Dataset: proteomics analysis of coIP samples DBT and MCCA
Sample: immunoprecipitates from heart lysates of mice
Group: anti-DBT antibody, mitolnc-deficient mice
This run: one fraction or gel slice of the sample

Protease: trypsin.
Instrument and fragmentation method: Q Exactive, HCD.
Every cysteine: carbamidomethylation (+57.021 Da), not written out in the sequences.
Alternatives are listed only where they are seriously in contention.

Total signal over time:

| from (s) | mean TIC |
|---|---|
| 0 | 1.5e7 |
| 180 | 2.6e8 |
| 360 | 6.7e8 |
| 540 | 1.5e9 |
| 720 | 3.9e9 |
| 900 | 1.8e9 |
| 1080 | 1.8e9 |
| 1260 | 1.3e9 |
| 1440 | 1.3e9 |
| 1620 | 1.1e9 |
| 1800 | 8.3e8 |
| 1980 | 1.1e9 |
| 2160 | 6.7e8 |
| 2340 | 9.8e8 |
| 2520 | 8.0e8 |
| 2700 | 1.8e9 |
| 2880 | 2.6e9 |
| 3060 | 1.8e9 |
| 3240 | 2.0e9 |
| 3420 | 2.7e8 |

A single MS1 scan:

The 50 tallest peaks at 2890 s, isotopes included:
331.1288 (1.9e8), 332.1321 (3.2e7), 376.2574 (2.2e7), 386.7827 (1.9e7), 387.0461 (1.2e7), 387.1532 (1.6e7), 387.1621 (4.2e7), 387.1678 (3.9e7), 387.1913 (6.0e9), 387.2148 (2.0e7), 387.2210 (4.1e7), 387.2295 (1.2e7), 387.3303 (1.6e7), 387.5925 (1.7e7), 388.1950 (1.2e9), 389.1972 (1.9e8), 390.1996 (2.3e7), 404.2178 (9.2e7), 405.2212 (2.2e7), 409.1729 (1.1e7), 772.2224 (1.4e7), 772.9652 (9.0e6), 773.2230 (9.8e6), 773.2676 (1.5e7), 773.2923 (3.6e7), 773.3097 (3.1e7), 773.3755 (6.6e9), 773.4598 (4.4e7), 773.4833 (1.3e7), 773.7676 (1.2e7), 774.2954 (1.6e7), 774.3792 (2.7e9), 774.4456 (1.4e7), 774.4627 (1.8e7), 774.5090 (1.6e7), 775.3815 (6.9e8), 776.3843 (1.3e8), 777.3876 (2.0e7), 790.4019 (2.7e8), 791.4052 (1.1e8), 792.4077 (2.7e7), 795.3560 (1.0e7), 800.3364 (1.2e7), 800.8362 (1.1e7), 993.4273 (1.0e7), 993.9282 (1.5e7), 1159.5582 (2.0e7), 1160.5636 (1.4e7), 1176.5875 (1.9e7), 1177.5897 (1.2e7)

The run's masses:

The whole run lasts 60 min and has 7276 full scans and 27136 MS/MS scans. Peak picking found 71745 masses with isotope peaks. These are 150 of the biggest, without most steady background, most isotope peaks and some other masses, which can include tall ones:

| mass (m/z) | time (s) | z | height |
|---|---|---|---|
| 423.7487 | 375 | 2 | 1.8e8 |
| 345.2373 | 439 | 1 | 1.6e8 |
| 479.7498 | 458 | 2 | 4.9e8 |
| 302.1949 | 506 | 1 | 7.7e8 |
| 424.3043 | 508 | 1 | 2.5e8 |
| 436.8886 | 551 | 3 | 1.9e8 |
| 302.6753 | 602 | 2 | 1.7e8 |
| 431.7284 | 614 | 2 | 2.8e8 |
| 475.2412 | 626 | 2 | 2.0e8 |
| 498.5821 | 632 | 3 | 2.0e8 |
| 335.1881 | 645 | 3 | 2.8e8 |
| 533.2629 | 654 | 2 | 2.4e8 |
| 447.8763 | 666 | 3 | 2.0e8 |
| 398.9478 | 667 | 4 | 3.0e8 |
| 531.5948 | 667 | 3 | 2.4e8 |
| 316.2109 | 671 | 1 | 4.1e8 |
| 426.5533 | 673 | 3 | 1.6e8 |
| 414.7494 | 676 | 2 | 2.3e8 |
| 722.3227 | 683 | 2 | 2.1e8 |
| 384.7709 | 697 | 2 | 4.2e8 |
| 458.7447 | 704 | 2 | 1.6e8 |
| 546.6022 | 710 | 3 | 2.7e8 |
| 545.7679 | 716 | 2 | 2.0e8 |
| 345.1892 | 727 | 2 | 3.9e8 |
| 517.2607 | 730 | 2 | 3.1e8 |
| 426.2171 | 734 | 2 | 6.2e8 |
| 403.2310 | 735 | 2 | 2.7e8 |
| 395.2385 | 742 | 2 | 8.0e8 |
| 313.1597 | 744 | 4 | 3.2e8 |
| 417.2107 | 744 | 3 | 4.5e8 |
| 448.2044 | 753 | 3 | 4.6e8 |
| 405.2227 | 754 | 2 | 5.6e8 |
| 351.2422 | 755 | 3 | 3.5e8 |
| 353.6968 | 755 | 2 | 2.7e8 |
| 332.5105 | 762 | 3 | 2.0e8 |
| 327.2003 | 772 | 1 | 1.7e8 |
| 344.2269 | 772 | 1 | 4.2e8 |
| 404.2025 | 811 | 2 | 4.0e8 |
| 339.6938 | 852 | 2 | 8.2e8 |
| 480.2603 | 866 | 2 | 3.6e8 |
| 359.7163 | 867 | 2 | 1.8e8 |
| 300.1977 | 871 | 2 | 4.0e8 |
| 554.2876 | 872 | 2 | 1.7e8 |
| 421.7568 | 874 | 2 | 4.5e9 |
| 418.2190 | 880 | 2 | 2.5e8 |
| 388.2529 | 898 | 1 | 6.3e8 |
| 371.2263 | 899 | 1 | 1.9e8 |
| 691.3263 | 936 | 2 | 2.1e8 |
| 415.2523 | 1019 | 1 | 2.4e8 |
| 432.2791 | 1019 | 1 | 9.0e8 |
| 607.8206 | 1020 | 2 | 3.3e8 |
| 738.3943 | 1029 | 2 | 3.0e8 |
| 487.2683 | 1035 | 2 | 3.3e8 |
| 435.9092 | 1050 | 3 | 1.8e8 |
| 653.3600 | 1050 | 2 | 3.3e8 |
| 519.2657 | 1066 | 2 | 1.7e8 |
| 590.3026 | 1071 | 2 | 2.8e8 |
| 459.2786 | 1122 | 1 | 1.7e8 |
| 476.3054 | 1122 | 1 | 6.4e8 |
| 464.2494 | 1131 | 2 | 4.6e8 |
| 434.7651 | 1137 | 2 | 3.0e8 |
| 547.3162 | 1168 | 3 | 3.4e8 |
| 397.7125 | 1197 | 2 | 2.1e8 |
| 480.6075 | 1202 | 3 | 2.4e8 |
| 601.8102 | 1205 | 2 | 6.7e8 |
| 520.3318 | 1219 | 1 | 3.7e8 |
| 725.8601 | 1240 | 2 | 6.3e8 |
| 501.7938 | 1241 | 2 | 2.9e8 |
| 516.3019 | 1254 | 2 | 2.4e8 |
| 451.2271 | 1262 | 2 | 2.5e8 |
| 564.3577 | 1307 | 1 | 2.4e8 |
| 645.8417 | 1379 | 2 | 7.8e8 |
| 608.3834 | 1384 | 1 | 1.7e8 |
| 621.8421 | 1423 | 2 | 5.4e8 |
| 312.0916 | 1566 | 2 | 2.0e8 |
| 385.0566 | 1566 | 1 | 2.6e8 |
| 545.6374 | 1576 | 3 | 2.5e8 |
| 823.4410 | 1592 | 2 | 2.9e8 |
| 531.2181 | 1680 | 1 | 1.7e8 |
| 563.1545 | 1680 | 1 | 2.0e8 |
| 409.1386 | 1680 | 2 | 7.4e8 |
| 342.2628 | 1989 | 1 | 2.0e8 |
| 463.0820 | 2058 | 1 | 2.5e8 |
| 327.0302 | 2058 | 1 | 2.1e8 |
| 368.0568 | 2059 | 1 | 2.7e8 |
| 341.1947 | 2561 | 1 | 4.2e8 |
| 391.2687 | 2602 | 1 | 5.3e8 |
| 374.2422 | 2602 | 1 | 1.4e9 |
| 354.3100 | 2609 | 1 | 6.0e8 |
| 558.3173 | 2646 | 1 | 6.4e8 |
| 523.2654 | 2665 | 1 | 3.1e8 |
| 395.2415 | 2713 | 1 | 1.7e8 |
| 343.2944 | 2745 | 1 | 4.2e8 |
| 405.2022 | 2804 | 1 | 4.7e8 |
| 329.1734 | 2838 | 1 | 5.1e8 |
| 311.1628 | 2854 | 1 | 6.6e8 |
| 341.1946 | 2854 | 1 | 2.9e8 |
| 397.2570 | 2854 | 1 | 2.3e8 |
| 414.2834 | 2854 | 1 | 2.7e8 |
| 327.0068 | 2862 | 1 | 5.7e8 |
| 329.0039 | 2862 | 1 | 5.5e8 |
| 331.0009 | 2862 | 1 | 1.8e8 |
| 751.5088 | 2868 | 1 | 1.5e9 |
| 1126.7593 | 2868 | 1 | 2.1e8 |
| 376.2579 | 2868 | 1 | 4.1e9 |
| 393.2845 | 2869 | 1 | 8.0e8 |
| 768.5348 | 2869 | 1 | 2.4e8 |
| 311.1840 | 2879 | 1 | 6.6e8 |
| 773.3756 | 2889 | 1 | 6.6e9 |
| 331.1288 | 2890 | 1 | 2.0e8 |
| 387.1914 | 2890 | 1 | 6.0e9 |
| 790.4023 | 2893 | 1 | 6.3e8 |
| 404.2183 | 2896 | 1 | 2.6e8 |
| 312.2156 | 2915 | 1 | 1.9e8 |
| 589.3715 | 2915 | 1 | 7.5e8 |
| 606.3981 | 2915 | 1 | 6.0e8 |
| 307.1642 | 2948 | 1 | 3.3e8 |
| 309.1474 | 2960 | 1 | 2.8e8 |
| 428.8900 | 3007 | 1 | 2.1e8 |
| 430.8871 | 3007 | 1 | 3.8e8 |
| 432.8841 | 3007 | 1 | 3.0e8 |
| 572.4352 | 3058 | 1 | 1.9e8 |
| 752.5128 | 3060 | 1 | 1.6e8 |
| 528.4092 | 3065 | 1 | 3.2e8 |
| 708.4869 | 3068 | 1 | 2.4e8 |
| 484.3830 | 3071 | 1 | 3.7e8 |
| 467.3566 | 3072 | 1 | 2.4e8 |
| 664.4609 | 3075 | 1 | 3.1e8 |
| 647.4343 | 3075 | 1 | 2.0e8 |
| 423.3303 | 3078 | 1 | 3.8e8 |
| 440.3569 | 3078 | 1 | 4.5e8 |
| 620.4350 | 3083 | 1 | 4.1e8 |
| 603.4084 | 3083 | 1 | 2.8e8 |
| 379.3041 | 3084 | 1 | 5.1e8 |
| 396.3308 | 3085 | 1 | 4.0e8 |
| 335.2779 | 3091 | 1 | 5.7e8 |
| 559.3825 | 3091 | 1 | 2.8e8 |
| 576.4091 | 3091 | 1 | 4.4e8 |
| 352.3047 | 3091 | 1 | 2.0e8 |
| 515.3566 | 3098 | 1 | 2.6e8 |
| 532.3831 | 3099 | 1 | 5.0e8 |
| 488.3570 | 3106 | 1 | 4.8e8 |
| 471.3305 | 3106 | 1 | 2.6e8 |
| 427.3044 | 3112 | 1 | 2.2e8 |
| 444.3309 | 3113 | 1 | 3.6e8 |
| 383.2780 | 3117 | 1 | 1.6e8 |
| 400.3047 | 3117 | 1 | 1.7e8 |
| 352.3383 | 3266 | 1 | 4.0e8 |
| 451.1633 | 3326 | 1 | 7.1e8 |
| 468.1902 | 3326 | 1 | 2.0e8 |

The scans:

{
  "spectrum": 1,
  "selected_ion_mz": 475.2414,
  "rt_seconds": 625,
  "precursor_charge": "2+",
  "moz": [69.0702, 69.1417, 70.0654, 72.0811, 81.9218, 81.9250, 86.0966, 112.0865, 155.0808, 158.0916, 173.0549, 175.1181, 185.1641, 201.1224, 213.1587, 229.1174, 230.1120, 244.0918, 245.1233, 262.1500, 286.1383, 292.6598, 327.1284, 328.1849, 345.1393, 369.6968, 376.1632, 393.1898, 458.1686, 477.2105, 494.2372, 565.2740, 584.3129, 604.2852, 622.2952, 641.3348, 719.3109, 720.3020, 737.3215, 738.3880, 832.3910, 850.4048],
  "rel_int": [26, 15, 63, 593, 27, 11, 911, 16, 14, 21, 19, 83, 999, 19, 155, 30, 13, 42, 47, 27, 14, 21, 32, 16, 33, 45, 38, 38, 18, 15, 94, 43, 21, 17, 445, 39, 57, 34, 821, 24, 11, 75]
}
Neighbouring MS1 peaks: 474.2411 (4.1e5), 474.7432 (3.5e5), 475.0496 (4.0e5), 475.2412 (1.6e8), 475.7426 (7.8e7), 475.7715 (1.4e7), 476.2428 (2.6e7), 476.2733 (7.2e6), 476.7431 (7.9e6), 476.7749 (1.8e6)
Possible sequences:
#1 VIDGATMSR | 99%
From: Lipoamide acyltransferase component of branched-chain alpha-keto acid dehydrogenase complex, mitochondrial (Dbt, P53395)
Matched peaks: 72.08 immonium V, 86.10 immonium L/I, 112.09 immonium R-NH3, 158.09 y1-NH3, 173.05 internal DG, 175.12 y1, 185.16 a2, 201.12 internal ID-CO, 213.16 b2, 229.12 internal ID, 230.11 internal GAT, 244.09 internal DGA, 245.12 y2-NH3, 262.15 y2, 286.14 internal IDG, 328.18 b3, 345.14 internal DGAT, 376.16 y3-NH3, 393.19 y3, 477.21 y4-NH3, 494.24 y4, 565.27 y5, 604.29 y6-H2O, 622.30 y6, 719.31 y7-H2O, 720.30 y7-NH3, 737.32 y7, 832.39 y8-H2O, 850.40 y8

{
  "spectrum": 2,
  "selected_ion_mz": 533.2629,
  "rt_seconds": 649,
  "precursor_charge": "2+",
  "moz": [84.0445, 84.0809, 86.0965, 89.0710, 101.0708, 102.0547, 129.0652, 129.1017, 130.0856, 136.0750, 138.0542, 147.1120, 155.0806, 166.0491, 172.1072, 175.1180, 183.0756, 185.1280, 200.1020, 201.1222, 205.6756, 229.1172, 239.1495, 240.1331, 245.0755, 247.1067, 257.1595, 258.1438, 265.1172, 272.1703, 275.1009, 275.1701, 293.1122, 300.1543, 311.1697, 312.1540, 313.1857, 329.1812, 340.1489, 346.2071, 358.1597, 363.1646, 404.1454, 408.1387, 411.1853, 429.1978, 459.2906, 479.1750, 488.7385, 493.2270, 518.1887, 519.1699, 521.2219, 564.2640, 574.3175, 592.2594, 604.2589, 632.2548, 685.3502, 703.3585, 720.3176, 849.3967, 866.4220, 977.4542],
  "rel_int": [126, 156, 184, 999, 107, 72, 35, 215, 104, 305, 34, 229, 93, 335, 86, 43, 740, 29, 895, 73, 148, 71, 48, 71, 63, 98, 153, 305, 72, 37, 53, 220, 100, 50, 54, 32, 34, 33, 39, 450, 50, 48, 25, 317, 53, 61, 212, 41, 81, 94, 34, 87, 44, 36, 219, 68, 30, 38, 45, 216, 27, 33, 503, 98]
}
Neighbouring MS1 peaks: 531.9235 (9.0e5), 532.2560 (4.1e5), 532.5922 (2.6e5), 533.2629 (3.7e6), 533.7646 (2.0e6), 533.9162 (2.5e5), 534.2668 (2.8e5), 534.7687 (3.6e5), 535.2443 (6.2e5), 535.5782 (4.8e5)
Possible sequences:
#1 AQYEDIAQK | 99%
From: Keratin, type II cytoskeletal 1 (KRT1, P04264, Homo sapiens) (or a close relative), a common contaminant
Matched peaks: 84.04 immonium E-H2O, 84.08 immonium K-NH3, 86.10 immonium L/I, 101.07 immonium Q, 102.05 immonium E, 129.10 y1-H2O, 130.09 y1-NH3, 136.08 immonium Y, 147.11 y1, 172.11 a2, 183.08 b2-NH3, 185.13 internal IA, 200.10 b2, 201.12 internal DI-CO, 229.12 internal DI, 245.08 internal ED, 257.16 y2-H2O, 258.14 y2-NH3, 265.12 internal YE-CO, 275.10 internal YE-H2O, 275.17 y2, 293.11 internal YE, 300.15 internal DIA, 313.19 internal IAQ, 329.18 y3-NH3, 340.15 internal EDI-H2O, 346.21 y3, 358.16 internal EDI, 363.16 b3, 408.14 internal YED, 429.20 internal EDIA, 459.29 y4, 488.74 y8-H2O++, 521.22 internal YEDI, 574.32 y5, 685.35 y6-H2O, 703.36 y6, 720.32 b6, 849.40 y7-NH3, 866.42 y7, 977.45 y8-NH3

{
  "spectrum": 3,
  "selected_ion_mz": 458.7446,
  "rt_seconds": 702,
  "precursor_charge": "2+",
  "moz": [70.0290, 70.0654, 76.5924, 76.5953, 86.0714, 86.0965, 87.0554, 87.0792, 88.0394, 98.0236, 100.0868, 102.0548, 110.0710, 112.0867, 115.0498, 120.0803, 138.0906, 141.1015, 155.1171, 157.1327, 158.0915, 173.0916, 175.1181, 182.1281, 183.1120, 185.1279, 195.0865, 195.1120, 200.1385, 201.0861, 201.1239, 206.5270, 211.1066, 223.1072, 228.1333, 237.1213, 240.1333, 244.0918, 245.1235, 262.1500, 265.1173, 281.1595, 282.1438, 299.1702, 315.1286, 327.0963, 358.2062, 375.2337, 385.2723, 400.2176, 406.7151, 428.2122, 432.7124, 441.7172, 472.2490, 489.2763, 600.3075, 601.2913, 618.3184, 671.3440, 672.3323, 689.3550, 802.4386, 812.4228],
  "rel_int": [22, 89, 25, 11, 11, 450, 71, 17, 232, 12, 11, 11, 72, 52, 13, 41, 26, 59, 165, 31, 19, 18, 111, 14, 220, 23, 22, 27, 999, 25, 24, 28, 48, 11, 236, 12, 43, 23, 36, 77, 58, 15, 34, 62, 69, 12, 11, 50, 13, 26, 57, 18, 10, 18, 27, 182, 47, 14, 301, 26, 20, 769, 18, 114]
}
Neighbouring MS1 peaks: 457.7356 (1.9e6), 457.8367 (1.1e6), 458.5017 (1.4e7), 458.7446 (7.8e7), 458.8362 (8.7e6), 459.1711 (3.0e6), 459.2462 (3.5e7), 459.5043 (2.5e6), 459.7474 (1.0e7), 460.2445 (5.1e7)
Possible sequences:
#1 NLAENISR | 99%
From: Glycogen phosphorylase, muscle form (Pygm, Q9WUB3) (or a close relative)
Matched peaks: 86.10 immonium L/I, 87.06 a1, 102.05 immonium E, 112.09 immonium R-NH3, 157.13 internal LA-CO, 158.09 y1-NH3, 173.09 internal AE-CO, 175.12 y1, 183.11 internal IS-H2O, 185.13 internal LA, 200.14 a2, 201.09 internal AE, 201.12 internal IS, 211.11 b2-NH3, 228.13 b2, 244.09 internal EN, 245.12 y2-NH3, 262.15 y2, 281.16 b3-H2O, 282.14 b3-NH3, 299.17 b3, 315.13 internal AEN, 358.21 y3-NH3, 375.23 y3, 400.22 a4, 428.21 b4, 472.25 y4-NH3, 489.28 y4, 600.31 y5-H2O, 601.29 y5-NH3, 618.32 y5, 671.34 y6-H2O, 672.33 y6-NH3, 689.36 y6, 802.44 y7

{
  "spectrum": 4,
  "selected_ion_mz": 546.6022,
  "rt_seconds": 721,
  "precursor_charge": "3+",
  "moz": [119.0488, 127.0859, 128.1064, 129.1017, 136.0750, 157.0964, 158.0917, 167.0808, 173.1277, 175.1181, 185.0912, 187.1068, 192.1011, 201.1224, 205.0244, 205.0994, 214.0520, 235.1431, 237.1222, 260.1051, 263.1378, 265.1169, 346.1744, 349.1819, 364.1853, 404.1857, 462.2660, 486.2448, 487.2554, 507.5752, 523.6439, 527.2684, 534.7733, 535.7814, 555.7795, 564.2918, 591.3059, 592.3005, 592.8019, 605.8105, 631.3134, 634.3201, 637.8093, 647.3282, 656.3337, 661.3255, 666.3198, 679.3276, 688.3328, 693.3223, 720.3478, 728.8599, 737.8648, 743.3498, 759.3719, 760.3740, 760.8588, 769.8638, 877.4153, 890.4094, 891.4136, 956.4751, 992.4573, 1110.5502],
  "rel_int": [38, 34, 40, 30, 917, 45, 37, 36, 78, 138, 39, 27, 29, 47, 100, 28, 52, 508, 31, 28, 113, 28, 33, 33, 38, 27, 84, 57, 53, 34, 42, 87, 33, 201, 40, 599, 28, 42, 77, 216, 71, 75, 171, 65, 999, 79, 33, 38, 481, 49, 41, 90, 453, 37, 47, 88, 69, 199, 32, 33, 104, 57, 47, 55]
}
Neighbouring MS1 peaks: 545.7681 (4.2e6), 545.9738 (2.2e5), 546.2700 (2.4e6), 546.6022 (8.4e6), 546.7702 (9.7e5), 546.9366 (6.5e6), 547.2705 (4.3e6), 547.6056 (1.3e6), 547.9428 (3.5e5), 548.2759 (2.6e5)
Possible sequences:
#1 VYTM(+15.99)GPPREELSSR | 99%
Matched peaks: 136.08 immonium Y, 158.09 y1-NH3, 173.13 internal LS-CO, 175.12 y1, 201.12 internal LS, 235.14 a2, 237.12 internal YT-CO, 263.14 b2, 265.12 internal YT, 346.17 b3-H2O, 349.18 y3, 364.19 b3, 462.27 y4, 487.26 y8++, 527.27 y9-NH3++, 535.78 y9++, 555.78 y10-NH3++, 564.29 y10++, 591.31 y5, 605.81 y11-CH4SO++, 637.81 y11++, 656.33 y12-CH4SO++, 679.33 y12-H2O++, 688.33 y12++, 720.35 y6, 737.86 y13-CH4SO++, 760.86 y13-H2O++, 769.86 y13++, 956.48 y8-NH3, 1110.55 y10-NH3

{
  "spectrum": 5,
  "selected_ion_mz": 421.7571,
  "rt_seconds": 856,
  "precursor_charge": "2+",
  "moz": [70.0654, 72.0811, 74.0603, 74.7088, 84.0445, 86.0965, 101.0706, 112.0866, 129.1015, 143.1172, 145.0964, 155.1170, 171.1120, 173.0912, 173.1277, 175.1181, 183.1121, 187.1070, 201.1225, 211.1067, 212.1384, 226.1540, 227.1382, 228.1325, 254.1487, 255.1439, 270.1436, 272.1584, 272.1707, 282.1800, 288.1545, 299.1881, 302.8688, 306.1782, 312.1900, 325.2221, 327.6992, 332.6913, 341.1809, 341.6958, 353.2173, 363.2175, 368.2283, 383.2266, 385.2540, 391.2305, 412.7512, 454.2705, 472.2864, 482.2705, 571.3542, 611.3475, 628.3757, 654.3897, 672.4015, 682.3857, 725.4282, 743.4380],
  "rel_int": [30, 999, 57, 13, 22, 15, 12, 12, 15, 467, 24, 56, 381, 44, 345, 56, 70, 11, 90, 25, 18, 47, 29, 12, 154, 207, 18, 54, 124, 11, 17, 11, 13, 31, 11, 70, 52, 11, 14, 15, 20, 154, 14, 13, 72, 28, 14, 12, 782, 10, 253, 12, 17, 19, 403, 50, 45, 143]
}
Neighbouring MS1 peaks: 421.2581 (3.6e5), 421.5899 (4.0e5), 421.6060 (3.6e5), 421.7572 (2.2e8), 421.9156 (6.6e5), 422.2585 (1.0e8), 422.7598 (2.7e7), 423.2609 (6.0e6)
Possible sequences:
#1 VATVSLPR | 99%
From: Trypsin (P00761, Sus scrofa), a common contaminant
Matched peaks: 70.07 immonium P, 72.08 immonium V, 74.06 immonium T, 86.10 immonium L/I, 112.09 immonium R-NH3, 143.12 a2, 145.10 internal AT-CO, 171.11 b2, 173.09 internal AT, 173.13 internal TV-CO, 175.12 y1, 183.11 internal TV-H2O, 187.11 internal VS, 201.12 internal TV, 228.13 y4-NH3++, 254.15 b3-H2O, 255.14 y2-NH3, 270.14 internal TVS-H2O, 272.16 b3, 272.17 y2, 288.15 internal TVS, 327.70 y6-H2O++, 353.22 b4-H2O, 363.22 y7-H2O++, 368.23 y3-NH3, 385.25 y3, 412.75 prec-H2O++, 454.27 y4-H2O, 472.29 y4, 654.39 y6-H2O, 672.40 y6, 725.43 y7-H2O, 743.44 y7

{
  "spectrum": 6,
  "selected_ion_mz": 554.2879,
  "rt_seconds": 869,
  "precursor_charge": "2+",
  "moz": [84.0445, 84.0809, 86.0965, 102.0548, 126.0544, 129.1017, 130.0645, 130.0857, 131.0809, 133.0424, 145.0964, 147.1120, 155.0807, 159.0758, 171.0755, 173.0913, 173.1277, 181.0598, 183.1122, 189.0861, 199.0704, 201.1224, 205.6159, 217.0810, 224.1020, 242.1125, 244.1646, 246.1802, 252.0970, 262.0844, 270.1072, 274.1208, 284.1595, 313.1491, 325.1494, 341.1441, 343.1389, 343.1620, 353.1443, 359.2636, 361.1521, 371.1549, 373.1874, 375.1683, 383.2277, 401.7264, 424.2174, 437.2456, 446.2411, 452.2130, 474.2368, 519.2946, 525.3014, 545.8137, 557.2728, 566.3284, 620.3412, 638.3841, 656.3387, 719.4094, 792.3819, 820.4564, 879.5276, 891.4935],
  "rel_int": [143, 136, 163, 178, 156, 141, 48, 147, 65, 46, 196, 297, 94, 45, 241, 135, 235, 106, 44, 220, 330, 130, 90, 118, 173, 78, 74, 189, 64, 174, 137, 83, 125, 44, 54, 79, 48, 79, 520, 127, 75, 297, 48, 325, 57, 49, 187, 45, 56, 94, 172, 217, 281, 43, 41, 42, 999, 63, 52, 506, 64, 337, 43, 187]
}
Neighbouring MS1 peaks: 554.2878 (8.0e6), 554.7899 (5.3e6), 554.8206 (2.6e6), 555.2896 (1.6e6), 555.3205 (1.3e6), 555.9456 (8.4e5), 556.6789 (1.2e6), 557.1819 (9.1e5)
Possible sequences:
#1 ESATVTCLVK | 99%
From: Immunoglobulin heavy constant mu (Ighm, P01872)
Matched peaks: 84.04 immonium E-H2O, 84.08 immonium K-NH3, 86.10 immonium L/I, 102.05 a1, 129.10 y1-H2O, 130.09 y1-NH3, 131.08 internal SA-CO, 133.04 immonium C(cam), 145.10 internal AT-CO, 147.11 y1, 155.08 internal AT-H2O, 159.08 internal SA, 173.09 internal AT, 173.13 internal TV-CO, 183.11 internal TV-H2O, 189.09 a2, 199.07 b2-H2O, 201.12 internal TV, 217.08 b2, 246.18 y2, 262.08 internal TC, 270.11 b3-H2O, 274.12 internal CL, 359.26 y3, 361.15 internal VTC, 371.15 b4-H2O, 373.19 internal CLV, 375.17 internal TCL, 401.73 y7-H2O++, 437.25 y8-H2O++, 474.24 internal VTCL, 519.29 y4, 620.34 y5, 719.41 y6, 820.46 y7, 891.49 y8

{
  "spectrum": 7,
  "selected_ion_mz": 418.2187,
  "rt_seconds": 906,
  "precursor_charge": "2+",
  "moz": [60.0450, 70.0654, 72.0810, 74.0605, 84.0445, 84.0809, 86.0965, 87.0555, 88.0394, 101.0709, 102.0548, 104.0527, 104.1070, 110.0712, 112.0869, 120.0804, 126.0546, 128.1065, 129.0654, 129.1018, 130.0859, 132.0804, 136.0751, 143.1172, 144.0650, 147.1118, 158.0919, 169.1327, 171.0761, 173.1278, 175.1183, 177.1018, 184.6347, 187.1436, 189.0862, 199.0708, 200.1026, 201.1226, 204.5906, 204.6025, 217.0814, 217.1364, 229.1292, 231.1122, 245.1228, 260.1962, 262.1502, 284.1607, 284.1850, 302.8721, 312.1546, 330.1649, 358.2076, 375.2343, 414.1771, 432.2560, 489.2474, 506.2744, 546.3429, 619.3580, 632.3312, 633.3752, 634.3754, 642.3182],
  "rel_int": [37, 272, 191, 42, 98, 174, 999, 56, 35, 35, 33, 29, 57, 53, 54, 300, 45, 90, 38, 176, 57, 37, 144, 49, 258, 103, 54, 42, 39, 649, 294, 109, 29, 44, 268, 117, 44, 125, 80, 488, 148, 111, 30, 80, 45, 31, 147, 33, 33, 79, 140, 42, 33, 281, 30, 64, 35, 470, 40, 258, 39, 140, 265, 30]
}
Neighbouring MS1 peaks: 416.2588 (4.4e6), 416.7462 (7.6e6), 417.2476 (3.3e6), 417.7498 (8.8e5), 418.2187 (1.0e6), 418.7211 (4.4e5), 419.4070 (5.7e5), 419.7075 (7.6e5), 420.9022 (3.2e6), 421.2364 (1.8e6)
Possible sequences:
#1 DTLMISR | 98%
Matched peaks: 60.05 immonium S, 74.06 immonium T, 86.10 immonium L/I, 88.04 a1, 104.05 immonium M, 112.09 immonium R-NH3, 158.09 y1-NH3, 173.13 internal IS-CO, 175.12 y1, 189.09 a2, 199.07 b2-H2O, 201.12 internal IS, 217.08 b2, 245.12 y2-NH3, 262.15 y2, 312.15 b3-H2O, 330.16 b3, 358.21 y3-NH3, 375.23 y3, 489.25 y4-NH3, 506.27 y4, 619.36 y5

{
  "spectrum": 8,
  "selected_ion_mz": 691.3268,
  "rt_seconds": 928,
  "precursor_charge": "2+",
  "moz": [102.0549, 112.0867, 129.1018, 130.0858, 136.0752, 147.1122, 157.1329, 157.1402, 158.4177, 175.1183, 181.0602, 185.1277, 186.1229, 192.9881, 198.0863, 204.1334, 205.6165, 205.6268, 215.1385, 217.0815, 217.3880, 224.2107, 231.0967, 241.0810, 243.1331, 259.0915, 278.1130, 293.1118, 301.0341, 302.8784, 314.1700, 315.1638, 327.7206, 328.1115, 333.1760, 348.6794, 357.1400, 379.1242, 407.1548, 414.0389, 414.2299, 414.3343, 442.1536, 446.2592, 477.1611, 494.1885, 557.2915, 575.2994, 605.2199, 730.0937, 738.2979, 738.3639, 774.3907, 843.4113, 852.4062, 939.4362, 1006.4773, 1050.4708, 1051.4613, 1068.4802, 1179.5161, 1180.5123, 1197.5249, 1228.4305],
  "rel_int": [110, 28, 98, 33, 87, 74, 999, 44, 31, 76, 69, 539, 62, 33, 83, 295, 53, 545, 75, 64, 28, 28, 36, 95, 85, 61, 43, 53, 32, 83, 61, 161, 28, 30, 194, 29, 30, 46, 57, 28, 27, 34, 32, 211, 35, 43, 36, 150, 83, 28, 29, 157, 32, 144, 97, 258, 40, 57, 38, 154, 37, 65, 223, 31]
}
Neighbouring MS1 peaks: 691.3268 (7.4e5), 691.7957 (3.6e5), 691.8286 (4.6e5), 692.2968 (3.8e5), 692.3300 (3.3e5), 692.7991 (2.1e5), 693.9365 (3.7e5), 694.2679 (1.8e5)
Possible sequences:
#1 ALEESNYELEGK | 99%
From: Keratin, type I cytoskeletal 10 (KRT10, P13645, Homo sapiens) (or a close relative), a common contaminant
Matched peaks: 102.05 immonium E, 129.10 y1-H2O, 130.09 y1-NH3, 136.08 immonium Y, 147.11 y1, 157.13 a2, 185.13 b2, 186.12 y2-H2O, 204.13 y2, 215.14 internal LE-CO, 217.08 internal ES, 231.10 internal EE-CO, 241.08 internal EE-H2O, 243.13 internal LE, 259.09 internal EE, 278.11 internal NY, 293.11 internal YE, 314.17 b3, 315.16 y3-H2O, 333.18 y3, 407.15 internal NYE, 446.26 y4, 494.19 internal ESNY, 557.29 y5-H2O, 575.30 y5, 738.36 y6, 852.41 y7, 939.44 y8, 1050.47 y9-H2O, 1051.46 y9-NH3, 1068.48 y9, 1179.52 y10-H2O, 1197.52 y10

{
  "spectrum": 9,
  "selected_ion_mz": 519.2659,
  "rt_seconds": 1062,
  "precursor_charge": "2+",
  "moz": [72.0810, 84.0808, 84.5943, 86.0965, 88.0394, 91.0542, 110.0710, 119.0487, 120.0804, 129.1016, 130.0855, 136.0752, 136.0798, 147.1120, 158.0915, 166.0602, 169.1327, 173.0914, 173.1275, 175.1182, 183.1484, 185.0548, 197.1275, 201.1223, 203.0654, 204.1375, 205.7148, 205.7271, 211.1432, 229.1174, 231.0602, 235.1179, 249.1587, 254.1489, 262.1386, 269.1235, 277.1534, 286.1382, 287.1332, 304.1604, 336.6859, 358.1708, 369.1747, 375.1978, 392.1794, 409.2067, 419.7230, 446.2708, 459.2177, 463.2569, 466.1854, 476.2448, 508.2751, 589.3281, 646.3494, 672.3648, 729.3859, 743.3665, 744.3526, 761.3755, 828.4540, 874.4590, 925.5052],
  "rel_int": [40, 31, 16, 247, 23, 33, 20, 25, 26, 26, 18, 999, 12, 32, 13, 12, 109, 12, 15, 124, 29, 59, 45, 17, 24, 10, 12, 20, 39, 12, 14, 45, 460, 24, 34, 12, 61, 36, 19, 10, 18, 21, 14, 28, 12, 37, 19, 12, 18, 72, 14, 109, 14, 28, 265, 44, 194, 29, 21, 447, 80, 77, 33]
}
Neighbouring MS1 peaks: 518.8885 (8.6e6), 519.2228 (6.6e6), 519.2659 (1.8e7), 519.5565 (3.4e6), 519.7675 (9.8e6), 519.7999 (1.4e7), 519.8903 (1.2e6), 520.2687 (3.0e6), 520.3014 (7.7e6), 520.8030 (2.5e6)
Possible sequences:
#1 YLDGLTAER | 99%
From: Keratin, type II cytoskeletal 2 epidermal (KRT2, P35908, Homo sapiens) (or a close relative), a common contaminant
Matched peaks: 86.10 immonium L/I, 88.04 immonium D, 136.08 immonium Y, 158.09 y1-NH3, 173.09 internal TA, 175.12 y1, 201.12 internal LD-CO, 229.12 internal LD, 249.16 a2, 277.15 b2, 286.14 internal LDG, 287.13 y2-NH3, 304.16 y2, 358.17 y3-NH3, 375.20 y3, 392.18 b3, 459.22 y4-NH3, 476.24 y4, 589.33 y5, 646.35 y6, 743.37 y7-H2O, 744.35 y7-NH3, 761.38 y7, 874.46 y8

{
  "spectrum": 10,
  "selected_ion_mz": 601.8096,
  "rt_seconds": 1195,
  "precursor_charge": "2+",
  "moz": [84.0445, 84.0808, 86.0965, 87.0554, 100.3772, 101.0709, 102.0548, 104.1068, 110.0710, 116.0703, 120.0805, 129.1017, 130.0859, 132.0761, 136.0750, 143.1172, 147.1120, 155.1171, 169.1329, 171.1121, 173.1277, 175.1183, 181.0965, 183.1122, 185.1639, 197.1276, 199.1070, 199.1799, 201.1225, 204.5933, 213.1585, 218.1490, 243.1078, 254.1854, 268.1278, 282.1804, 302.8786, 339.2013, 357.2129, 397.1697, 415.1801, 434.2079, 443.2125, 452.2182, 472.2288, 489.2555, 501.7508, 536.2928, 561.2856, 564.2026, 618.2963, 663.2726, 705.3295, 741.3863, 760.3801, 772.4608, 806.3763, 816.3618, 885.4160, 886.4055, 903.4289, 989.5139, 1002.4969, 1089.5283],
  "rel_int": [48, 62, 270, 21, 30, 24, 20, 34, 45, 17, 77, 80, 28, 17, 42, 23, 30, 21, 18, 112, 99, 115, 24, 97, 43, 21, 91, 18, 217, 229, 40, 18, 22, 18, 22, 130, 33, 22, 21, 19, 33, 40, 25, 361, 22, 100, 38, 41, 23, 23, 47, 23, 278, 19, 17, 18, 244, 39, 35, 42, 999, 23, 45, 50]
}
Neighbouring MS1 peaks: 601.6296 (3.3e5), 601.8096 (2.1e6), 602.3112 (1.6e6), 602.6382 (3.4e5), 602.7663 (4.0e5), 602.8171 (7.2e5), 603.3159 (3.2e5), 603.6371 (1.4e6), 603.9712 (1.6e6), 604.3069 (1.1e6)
Possible sequences:
#1 LSVPTSEWQR | 99%
Matched peaks: 84.04 immonium E-H2O, 86.10 immonium L/I, 101.07 immonium Q, 102.05 immonium E, 169.13 internal VP-CO, 171.11 internal PT-CO, 173.13 a2, 175.12 y1, 181.10 internal PT-H2O, 183.11 b2-H2O, 197.13 internal VP, 199.11 internal PT, 201.12 b2, 282.18 b3-H2O, 415.18 internal PTSE, 443.21 y7-H2O++, 452.22 y7++, 472.23 y3-NH3, 489.26 y3, 501.75 y8++, 618.30 y4, 705.33 y5, 806.38 y6, 885.42 y7-H2O, 886.41 y7-NH3, 903.43 y7, 1002.50 y8, 1089.53 y9

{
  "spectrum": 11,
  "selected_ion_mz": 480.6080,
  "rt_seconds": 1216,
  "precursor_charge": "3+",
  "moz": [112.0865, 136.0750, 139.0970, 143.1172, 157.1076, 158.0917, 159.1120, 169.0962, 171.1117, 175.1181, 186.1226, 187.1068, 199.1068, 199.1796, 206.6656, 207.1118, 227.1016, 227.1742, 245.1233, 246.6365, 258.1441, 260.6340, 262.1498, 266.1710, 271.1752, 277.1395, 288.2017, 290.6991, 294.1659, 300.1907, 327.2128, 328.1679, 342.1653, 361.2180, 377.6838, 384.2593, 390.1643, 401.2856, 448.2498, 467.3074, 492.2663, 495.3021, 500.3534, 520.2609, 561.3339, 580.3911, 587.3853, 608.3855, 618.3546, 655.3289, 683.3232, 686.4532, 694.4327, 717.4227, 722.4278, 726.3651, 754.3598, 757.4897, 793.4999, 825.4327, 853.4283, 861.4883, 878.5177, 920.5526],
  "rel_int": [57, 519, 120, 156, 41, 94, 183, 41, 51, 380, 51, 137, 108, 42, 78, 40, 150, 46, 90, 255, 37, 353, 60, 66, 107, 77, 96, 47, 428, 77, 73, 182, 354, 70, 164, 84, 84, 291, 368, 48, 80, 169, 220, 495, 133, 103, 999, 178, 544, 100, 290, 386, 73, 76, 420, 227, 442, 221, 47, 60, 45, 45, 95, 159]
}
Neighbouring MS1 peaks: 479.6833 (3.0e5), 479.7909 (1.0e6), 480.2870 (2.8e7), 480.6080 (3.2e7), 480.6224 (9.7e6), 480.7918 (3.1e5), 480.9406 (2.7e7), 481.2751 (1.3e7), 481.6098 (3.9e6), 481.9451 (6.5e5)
Possible sequences:
#1 RHPEYAVSVLLR | 99%
From: Albumin (ALB, P02769, Bos taurus), a common contaminant
Matched peaks: 112.09 immonium R-NH3, 136.08 immonium Y, 143.12 internal AV-CO, 157.11 y1-H2O, 158.09 y1-NH3, 171.11 internal AV, 175.12 y1, 187.11 b3-H2O++, 199.11 internal PE-CO, 199.18 internal LL-CO, 227.10 internal PE, 227.17 internal LL, 258.14 internal AVS, 260.63 b4++, 266.17 a2, 271.18 y2-NH3, 277.14 b2-NH3, 288.20 y2, 294.17 b2, 300.19 internal SVL, 342.17 b5++, 377.68 b6++, 384.26 y3-NH3, 390.16 internal PEY, 401.29 y3, 492.27 a4, 500.35 y4, 520.26 b4, 587.39 y5, 655.33 a5, 683.32 b5, 686.45 y6, 726.37 a6, 754.36 b6, 757.49 y7, 825.43 a7, 853.43 b7, 920.55 y8

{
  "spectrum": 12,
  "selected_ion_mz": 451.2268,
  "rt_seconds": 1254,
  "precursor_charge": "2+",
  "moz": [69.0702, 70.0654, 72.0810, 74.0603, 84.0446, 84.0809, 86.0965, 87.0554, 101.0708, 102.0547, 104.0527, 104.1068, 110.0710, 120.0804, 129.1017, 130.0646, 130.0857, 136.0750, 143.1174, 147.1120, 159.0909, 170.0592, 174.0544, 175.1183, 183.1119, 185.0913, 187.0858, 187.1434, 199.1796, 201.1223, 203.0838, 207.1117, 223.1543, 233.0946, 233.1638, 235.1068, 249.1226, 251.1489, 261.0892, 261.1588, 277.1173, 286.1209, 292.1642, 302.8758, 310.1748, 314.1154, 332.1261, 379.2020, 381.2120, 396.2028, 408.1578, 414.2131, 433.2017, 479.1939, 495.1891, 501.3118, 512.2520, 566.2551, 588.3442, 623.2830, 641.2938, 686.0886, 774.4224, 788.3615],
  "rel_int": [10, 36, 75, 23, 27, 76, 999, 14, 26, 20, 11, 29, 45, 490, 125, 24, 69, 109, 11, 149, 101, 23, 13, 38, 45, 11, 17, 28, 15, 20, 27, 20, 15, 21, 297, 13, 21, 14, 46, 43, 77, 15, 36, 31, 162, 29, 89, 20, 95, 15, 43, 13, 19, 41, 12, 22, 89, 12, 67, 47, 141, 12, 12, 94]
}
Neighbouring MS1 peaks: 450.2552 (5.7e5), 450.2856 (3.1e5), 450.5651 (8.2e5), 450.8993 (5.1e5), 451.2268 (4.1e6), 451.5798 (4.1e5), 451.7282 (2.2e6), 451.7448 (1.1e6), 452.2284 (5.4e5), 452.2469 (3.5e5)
Possible sequences:
#1 LFEMAYK | 99%
From: Stress-70 protein, mitochondrial (Hspa9, P38647)
Matched peaks: 84.04 immonium E-H2O, 84.08 immonium K-NH3, 86.10 immonium L/I, 102.05 immonium E, 104.05 immonium M, 120.08 immonium F, 129.10 y1-H2O, 130.09 y1-NH3, 136.08 immonium Y, 147.11 y1, 203.08 internal MA, 207.11 internal AY-CO, 233.09 internal EM-CO, 233.16 a2, 235.11 internal AY, 249.12 internal FE-CO, 261.09 internal EM, 261.16 b2, 277.12 internal FE, 292.16 y2-H2O, 310.17 y2, 314.12 internal EMA-H2O, 332.13 internal EMA, 381.21 y3, 408.16 internal FEM, 479.19 internal FEMA, 495.19 internal EMAY, 512.25 y4, 623.28 y5-H2O, 641.29 y5, 788.36 y6

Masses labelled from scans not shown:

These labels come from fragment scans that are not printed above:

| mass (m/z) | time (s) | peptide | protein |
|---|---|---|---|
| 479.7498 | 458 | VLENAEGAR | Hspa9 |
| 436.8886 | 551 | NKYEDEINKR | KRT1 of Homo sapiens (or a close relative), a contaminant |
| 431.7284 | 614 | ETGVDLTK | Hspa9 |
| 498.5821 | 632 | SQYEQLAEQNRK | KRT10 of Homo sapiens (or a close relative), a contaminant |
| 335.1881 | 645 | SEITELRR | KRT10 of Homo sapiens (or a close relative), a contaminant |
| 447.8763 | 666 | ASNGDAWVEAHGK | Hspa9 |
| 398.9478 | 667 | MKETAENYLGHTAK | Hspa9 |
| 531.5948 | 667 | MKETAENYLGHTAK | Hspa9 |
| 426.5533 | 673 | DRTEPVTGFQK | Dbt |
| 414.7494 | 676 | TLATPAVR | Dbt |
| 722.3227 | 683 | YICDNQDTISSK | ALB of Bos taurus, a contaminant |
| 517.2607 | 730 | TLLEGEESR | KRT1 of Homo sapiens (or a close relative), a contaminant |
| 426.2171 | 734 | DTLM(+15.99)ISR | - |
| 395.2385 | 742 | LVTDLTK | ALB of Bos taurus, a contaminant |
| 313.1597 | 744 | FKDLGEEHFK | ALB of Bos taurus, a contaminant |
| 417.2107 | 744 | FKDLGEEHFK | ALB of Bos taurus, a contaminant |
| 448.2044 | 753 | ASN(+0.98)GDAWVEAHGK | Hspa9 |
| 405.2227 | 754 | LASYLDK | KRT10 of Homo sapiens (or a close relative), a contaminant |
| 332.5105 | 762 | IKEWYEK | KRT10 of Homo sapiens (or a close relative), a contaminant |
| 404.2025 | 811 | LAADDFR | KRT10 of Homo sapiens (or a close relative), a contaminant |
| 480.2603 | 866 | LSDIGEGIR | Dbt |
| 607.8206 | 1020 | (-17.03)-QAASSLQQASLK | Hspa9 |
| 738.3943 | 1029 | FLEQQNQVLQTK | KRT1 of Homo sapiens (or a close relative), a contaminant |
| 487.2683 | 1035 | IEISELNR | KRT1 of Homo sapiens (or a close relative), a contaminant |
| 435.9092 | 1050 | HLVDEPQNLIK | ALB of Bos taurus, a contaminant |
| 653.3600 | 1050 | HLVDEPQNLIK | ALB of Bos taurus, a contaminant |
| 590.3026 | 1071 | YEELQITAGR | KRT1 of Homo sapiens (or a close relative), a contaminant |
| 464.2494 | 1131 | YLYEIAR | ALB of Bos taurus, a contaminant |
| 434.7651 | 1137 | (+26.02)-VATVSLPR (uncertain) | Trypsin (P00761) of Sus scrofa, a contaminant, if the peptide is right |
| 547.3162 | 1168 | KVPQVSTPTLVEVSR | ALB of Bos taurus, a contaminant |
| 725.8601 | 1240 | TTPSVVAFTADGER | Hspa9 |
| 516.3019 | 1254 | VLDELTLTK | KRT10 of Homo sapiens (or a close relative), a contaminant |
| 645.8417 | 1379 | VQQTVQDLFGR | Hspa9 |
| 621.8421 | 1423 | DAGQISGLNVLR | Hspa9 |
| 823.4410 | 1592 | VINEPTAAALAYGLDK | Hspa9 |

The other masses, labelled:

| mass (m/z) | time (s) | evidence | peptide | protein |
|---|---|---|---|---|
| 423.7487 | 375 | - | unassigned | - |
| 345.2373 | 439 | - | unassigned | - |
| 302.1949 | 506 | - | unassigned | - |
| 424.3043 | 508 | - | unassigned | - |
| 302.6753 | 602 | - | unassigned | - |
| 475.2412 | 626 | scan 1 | VIDGATMSR | Dbt |
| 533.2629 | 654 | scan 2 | AQYEDIAQK | KRT1 of Homo sapiens (or a close relative), a contaminant |
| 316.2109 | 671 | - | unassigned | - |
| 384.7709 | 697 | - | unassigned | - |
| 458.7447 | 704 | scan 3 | NLAENISR | Pygm (or a close relative) |
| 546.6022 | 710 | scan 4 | VYTM(+15.99)GPPREELSSR | - |
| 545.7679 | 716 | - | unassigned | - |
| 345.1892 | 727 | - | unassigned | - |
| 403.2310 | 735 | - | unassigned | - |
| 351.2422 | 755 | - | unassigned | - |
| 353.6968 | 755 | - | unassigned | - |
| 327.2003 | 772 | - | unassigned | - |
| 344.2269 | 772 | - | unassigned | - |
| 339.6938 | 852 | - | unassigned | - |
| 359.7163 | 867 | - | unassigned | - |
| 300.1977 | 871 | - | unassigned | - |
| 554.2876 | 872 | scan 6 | ESATVTCLVK | Ighm |
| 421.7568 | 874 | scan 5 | VATVSLPR | Trypsin (P00761) of Sus scrofa, a contaminant |
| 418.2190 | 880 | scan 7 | DTLMISR | - |
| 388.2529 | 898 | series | probably a PEG-type polymer or detergent, in a series 44.026 Da apart in neutral mass | - |
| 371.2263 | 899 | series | probably a PEG-type polymer or detergent, in a series 44.026 Da apart in neutral mass | - |
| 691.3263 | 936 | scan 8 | ALEESNYELEGK | KRT10 of Homo sapiens (or a close relative), a contaminant |
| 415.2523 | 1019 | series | probably a PEG-type polymer or detergent, in a series 44.026 Da apart in neutral mass | - |
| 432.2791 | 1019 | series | probably a PEG-type polymer or detergent, in a series 44.026 Da apart in neutral mass | - |
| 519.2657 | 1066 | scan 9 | YLDGLTAER | KRT2 of Homo sapiens (or a close relative), a contaminant |
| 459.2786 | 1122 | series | probably a PEG-type polymer or detergent, in a series 44.026 Da apart in neutral mass | - |
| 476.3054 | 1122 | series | probably a PEG-type polymer or detergent, in a series 44.026 Da apart in neutral mass | - |
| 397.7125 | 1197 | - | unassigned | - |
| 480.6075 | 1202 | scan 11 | RHPEYAVSVLLR | ALB of Bos taurus, a contaminant |
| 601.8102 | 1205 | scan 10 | LSVPTSEWQR | - |
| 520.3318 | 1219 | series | probably a PEG-type polymer or detergent, in a series 44.026 Da apart in neutral mass | - |
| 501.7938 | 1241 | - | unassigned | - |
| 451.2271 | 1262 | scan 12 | LFEMAYK | Hspa9 |
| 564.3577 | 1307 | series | probably a PEG-type polymer or detergent, in a series 44.026 Da apart in neutral mass | - |
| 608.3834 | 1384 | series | probably a PEG-type polymer or detergent, in a series 44.026 Da apart in neutral mass | - |
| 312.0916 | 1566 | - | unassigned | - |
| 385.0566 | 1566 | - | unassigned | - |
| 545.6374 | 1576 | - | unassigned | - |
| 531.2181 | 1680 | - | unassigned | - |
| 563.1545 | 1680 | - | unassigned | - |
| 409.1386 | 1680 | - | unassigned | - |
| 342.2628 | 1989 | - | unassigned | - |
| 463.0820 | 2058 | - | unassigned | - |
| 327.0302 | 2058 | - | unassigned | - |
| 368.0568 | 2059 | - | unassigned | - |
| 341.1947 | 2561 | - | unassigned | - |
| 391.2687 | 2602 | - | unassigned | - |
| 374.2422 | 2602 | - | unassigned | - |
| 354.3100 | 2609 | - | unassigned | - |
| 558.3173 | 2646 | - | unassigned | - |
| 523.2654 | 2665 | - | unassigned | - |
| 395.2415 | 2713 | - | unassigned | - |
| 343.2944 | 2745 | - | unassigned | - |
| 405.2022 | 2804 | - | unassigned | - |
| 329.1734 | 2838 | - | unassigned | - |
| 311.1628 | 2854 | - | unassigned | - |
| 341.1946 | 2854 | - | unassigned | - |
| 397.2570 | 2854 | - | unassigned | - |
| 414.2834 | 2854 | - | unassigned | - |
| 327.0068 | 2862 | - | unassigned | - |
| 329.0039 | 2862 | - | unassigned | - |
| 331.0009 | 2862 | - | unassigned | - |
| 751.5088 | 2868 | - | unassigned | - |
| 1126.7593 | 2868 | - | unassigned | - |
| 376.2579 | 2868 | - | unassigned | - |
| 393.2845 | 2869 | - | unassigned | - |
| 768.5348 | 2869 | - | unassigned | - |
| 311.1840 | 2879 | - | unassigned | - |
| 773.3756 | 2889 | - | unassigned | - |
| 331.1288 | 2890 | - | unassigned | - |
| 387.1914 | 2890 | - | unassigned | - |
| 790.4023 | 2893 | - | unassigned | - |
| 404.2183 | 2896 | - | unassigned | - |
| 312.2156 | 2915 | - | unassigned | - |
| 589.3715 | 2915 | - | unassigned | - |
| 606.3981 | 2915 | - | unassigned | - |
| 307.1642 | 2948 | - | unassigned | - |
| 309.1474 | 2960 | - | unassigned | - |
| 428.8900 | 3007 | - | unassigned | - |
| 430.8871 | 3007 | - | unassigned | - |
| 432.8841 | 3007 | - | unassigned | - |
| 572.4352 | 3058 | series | probably a PEG-type polymer or detergent, in a series 44.026 Da apart in neutral mass | - |
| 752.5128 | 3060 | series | probably a PEG-type polymer or detergent, in a series 44.026 Da apart in neutral mass | - |
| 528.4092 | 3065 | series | probably a PEG-type polymer or detergent, in a series 44.026 Da apart in neutral mass | - |
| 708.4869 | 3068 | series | probably a PEG-type polymer or detergent, in a series 44.026 Da apart in neutral mass | - |
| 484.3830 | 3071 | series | probably a PEG-type polymer or detergent, in a series 44.026 Da apart in neutral mass | - |
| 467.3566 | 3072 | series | probably a PEG-type polymer or detergent, in a series 44.026 Da apart in neutral mass | - |
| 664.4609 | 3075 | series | probably a PEG-type polymer or detergent, in a series 44.026 Da apart in neutral mass | - |
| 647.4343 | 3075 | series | probably a PEG-type polymer or detergent, in a series 44.026 Da apart in neutral mass | - |
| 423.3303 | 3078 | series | probably a PEG-type polymer or detergent, in a series 44.026 Da apart in neutral mass | - |
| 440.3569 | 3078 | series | probably a PEG-type polymer or detergent, in a series 44.026 Da apart in neutral mass | - |
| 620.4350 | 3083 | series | probably a PEG-type polymer or detergent, in a series 44.026 Da apart in neutral mass | - |
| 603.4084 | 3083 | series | probably a PEG-type polymer or detergent, in a series 44.026 Da apart in neutral mass | - |
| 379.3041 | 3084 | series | probably a PEG-type polymer or detergent, in a series 44.026 Da apart in neutral mass | - |
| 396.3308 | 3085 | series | probably a PEG-type polymer or detergent, in a series 44.026 Da apart in neutral mass | - |
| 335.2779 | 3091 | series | probably a PEG-type polymer or detergent, in a series 44.026 Da apart in neutral mass | - |
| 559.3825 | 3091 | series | probably a PEG-type polymer or detergent, in a series 44.026 Da apart in neutral mass | - |
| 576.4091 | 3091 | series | probably a PEG-type polymer or detergent, in a series 44.026 Da apart in neutral mass | - |
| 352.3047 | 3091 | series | probably a PEG-type polymer or detergent, in a series 44.026 Da apart in neutral mass | - |
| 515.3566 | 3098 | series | probably a PEG-type polymer or detergent, in a series 44.026 Da apart in neutral mass | - |
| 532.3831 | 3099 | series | probably a PEG-type polymer or detergent, in a series 44.026 Da apart in neutral mass | - |
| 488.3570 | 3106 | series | probably a PEG-type polymer or detergent, in a series 44.026 Da apart in neutral mass | - |
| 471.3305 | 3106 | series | probably a PEG-type polymer or detergent, in a series 44.026 Da apart in neutral mass | - |
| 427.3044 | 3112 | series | probably a PEG-type polymer or detergent, in a series 44.026 Da apart in neutral mass | - |
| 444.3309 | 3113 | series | probably a PEG-type polymer or detergent, in a series 44.026 Da apart in neutral mass | - |
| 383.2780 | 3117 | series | probably a PEG-type polymer or detergent, in a series 44.026 Da apart in neutral mass | - |
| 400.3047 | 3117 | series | probably a PEG-type polymer or detergent, in a series 44.026 Da apart in neutral mass | - |
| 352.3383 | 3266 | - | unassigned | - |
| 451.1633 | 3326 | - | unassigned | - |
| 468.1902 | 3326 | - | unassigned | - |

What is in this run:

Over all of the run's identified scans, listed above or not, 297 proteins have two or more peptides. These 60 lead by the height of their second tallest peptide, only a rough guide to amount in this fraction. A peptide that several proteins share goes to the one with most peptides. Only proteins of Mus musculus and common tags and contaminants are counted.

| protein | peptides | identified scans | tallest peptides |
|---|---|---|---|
| Stress-70 protein, mitochondrial (Hspa9, P38647) | 86 | 481 | 7.8e8 6.3e8 5.4e8 |
| Albumin (ALB, P02769, Bos taurus), a common contaminant | 72 | 285 | 8.0e8 5.3e8 4.6e8 |
| Keratin, type I cytoskeletal 10 (KRT10, P13645, Homo sapiens), a common contaminant | 42 | 124 | 5.6e8 4.0e8 2.8e8 |
| Keratin, type II cytoskeletal 1 (KRT1, P04264, Homo sapiens), a common contaminant | 56 | 174 | 3.3e8 3.1e8 3.0e8 |
| Lipoamide acyltransferase component of branched-chain alpha-keto acid dehydrogenase complex, mitochondrial (Dbt, P53395) | 35 | 152 | 3.6e8 2.3e8 2.0e8 |
| Keratin, type II cytoskeletal 2 epidermal (KRT2, P35908, Homo sapiens), a common contaminant | 53 | 127 | 2.0e8 1.7e8 1.7e8 |
| Trifunctional enzyme subunit alpha, mitochondrial (Hadha, Q8BMS1) | 37 | 105 | 1.4e8 1.2e8 1.0e8 |
| Sarcoplasmic/endoplasmic reticulum calcium ATPase 2 (Atp2a2, O55143) | 62 | 207 | 1.3e8 1.1e8 1.1e8 |
| ADP/ATP translocase 1 (Slc25a4, P48962) | 24 | 50 | 1.5e8 1.0e8 5.8e7 |
| Trypsin (P00761, Sus scrofa), a common contaminant | 9 | 70 | 4.5e9 9.7e7 1.5e7 |
| Immunoglobulin heavy constant mu (Ighm, P01872) | 22 | 46 | 1.7e8 8.2e7 5.5e7 |
| ATP synthase F(1) complex subunit alpha, mitochondrial (Atp5f1a, Q03265) | 30 | 66 | 1.0e8 7.9e7 6.4e7 |
| Glycogen phosphorylase, muscle form (Pygm, Q9WUB3) | 66 | 132 | 1.6e8 7.3e7 6.7e7 |
| Isocitrate dehydrogenase [NADP], mitochondrial (Idh2, P54071) | 23 | 47 | 6.1e7 6.0e7 4.6e7 |
| Keratin, type I cytoskeletal 9 (KRT9, P35527, Homo sapiens), a common contaminant | 31 | 71 | 1.2e8 5.6e7 5.5e7 |
| Glycogen phosphorylase, brain form (Pygb, Q8CI94) | 43 | 78 | 7.0e7 5.2e7 4.4e7 |
| Heterogeneous nuclear ribonucleoprotein U (Hnrnpu, Q8VEK3) | 35 | 58 | 7.0e7 5.1e7 4.3e7 |
| ATP-dependent 6-phosphofructokinase, muscle type (Pfkm, P47857) | 34 | 68 | 6.9e7 4.7e7 3.9e7 |
| Actin, alpha cardiac muscle 1 (Actc1, P68033) (or a close relative) | 18 | 32 | 7.1e7 4.6e7 4.4e7 |
| MICOS complex subunit Mic60 (Immt, Q8CAQ8) | 51 | 88 | 4.7e7 4.5e7 3.5e7 |
| Endoplasmic reticulum chaperone BiP (Hspa5, P20029) | 43 | 86 | 7.1e7 4.5e7 4.3e7 |
| Heat shock protein 75 kDa, mitochondrial (Trap1, Q9CQN1) | 36 | 65 | 4.8e7 4.5e7 4.1e7 |
| Aconitate hydratase, mitochondrial (Aco2, Q99KI0) | 36 | 75 | 5.6e7 4.2e7 4.2e7 |
| Carnitine O-palmitoyltransferase 1, muscle isoform (Cpt1b, Q924X2) | 31 | 83 | 5.0e7 4.1e7 4.0e7 |
| Heat shock cognate 71 kDa protein (Hspa8, P63017) | 35 | 69 | 5.8e7 4.1e7 4.0e7 |
| Electrogenic aspartate/glutamate antiporter SLC25A13, mitochondrial (Slc25a13, Q9QXX4) | 35 | 53 | 4.8e7 3.9e7 2.7e7 |
| ATP synthase F(1) complex catalytic subunit beta, mitochondrial (Atp5f1b, P56480) | 26 | 63 | 4.2e7 3.4e7 2.1e7 |
| 3-ketoacyl-CoA thiolase, mitochondrial (Acaa2, Q8BWT1) | 19 | 36 | 4.7e7 3.2e7 3.1e7 |
| Electrogenic aspartate/glutamate antiporter SLC25A12, mitochondrial (Slc25a12, Q8BH59) | 30 | 53 | 3.1e7 3.0e7 1.4e7 |
| Keratin, type I cytoskeletal 14 (KRT14, P02533, Homo sapiens), a common contaminant | 25 | 41 | 3.0e7 3.0e7 2.8e7 |
| Dihydrolipoyl dehydrogenase, mitochondrial (Dld, O08749) | 19 | 40 | 2.9e7 2.9e7 2.4e7 |
| Glyceraldehyde-3-phosphate dehydrogenase (Gapdh, P16858) | 11 | 27 | 3.1e7 2.9e7 2.0e7 |
| 2-oxoisovalerate dehydrogenase subunit alpha, mitochondrial (Bckdha, P50136) | 20 | 34 | 3.8e7 2.6e7 2.3e7 |
| Myosin-6 (Myh6, Q02566) | 68 | 97 | 2.8e7 2.5e7 2.3e7 |
| Keratin, type II cytoskeletal 5 (KRT5, P13647, Homo sapiens), a common contaminant | 25 | 37 | 3.0e7 2.5e7 1.9e7 |
| Heterogeneous nuclear ribonucleoprotein U-like protein 1 (Hnrnpul1, Q8VDM6) | 30 | 56 | 3.1e7 2.3e7 2.0e7 |
| Very long-chain specific acyl-CoA dehydrogenase, mitochondrial (Acadvl, P50544) | 31 | 51 | 3.5e7 2.3e7 1.6e7 |
| RNA-binding protein EWS (Ewsr1, Q61545) | 13 | 32 | 4.8e7 2.0e7 1.5e7 |
| NADH-ubiquinone oxidoreductase 75 kDa subunit, mitochondrial (Ndufs1, Q91VD9) | 32 | 45 | 1.9e7 1.8e7 1.1e7 |
| Polyadenylate-binding protein (Pabpc4, Q6PHQ9) | 31 | 49 | 2.2e7 1.7e7 1.7e7 |
| Glycogen [starch] synthase, muscle (Gys1, Q9Z1E4) | 28 | 37 | 3.2e7 1.7e7 7.4e6 |
| Interleukin enhancer-binding factor 3 (Ilf3, Q9Z1X4) | 26 | 36 | 2.1e7 1.7e7 1.3e7 |
| Medium-chain specific acyl-CoA dehydrogenase, mitochondrial (Acadm, P45952) | 13 | 22 | 2.5e7 1.7e7 1.6e7 |
| LIM domain-binding protein 3 (Ldb3, Q9JKS4) | 21 | 43 | 2.1e7 1.6e7 1.5e7 |
| Succinate dehydrogenase [ubiquinone] flavoprotein subunit, mitochondrial (Sdha, Q8K2B3) | 19 | 26 | 1.6e7 1.6e7 1.4e7 |
| Trifunctional enzyme subunit beta, mitochondrial (Hadhb, Q99JY0) | 19 | 25 | 2.5e7 1.6e7 1.4e7 |
| Heterogeneous nuclear ribonucleoprotein Q (Syncrip, Q7TMK9) | 13 | 16 | 1.8e7 1.6e7 1.3e7 |
| NAD(P) transhydrogenase, mitochondrial (Nnt, Q61941) | 25 | 31 | 2.3e7 1.4e7 1.3e7 |
| Heterogeneous nuclear ribonucleoprotein Q (Hnrnpr, Q8VHM5) | 11 | 15 | 1.4e7 1.4e7 5.9e6 |
| Sodium/potassium-transporting ATPase subunit alpha-1 (Atp1a1, Q8VDN2) | 33 | 41 | 1.4e7 1.3e7 1.3e7 |
| Transthyretin (TTR, O46375, Bos taurus), a common contaminant | 8 | 12 | 1.7e7 1.3e7 1.2e7 |
| 2-oxoglutarate dehydrogenase complex component E1 (Ogdh, Q60597) | 32 | 43 | 1.6e7 1.2e7 9.0e6 |
| Sarcalumenin (Srl, Q7TQ48) | 15 | 24 | 1.5e7 1.2e7 9.1e6 |
| ATP synthase F(1) complex subunit gamma, mitochondrial (Atp5f1c, Q91VR2) | 9 | 15 | 1.2e7 1.2e7 1.0e7 |
| Isocitrate dehydrogenase [NAD] subunit, mitochondrial (Idh3b, Q91VA7) | 10 | 11 | 1.1e7 1.1e7 8.1e6 |
| Protein transport protein Sec23A (Sec23a, Q01405) | 26 | 33 | 2.1e7 1.0e7 1.0e7 |
| Long-chain-fatty-acid--CoA ligase 1 (Acsl1, P41216) | 27 | 32 | 1.7e7 1.0e7 9.8e6 |
| Heat shock protein HSP 90-beta (Hsp90ab1, P11499) | 27 | 31 | 1.1e7 1.0e7 1.0e7 |
| 2-oxoisovalerate dehydrogenase subunit beta, mitochondrial (Bckdhb, Q6P3A8) | 9 | 16 | 1.2e7 1.0e7 8.4e6 |
| Ribonuclease inhibitor (Rnh1, Q91VI7) | 5 | 5 | 1.3e7 1.0e7 7.4e6 |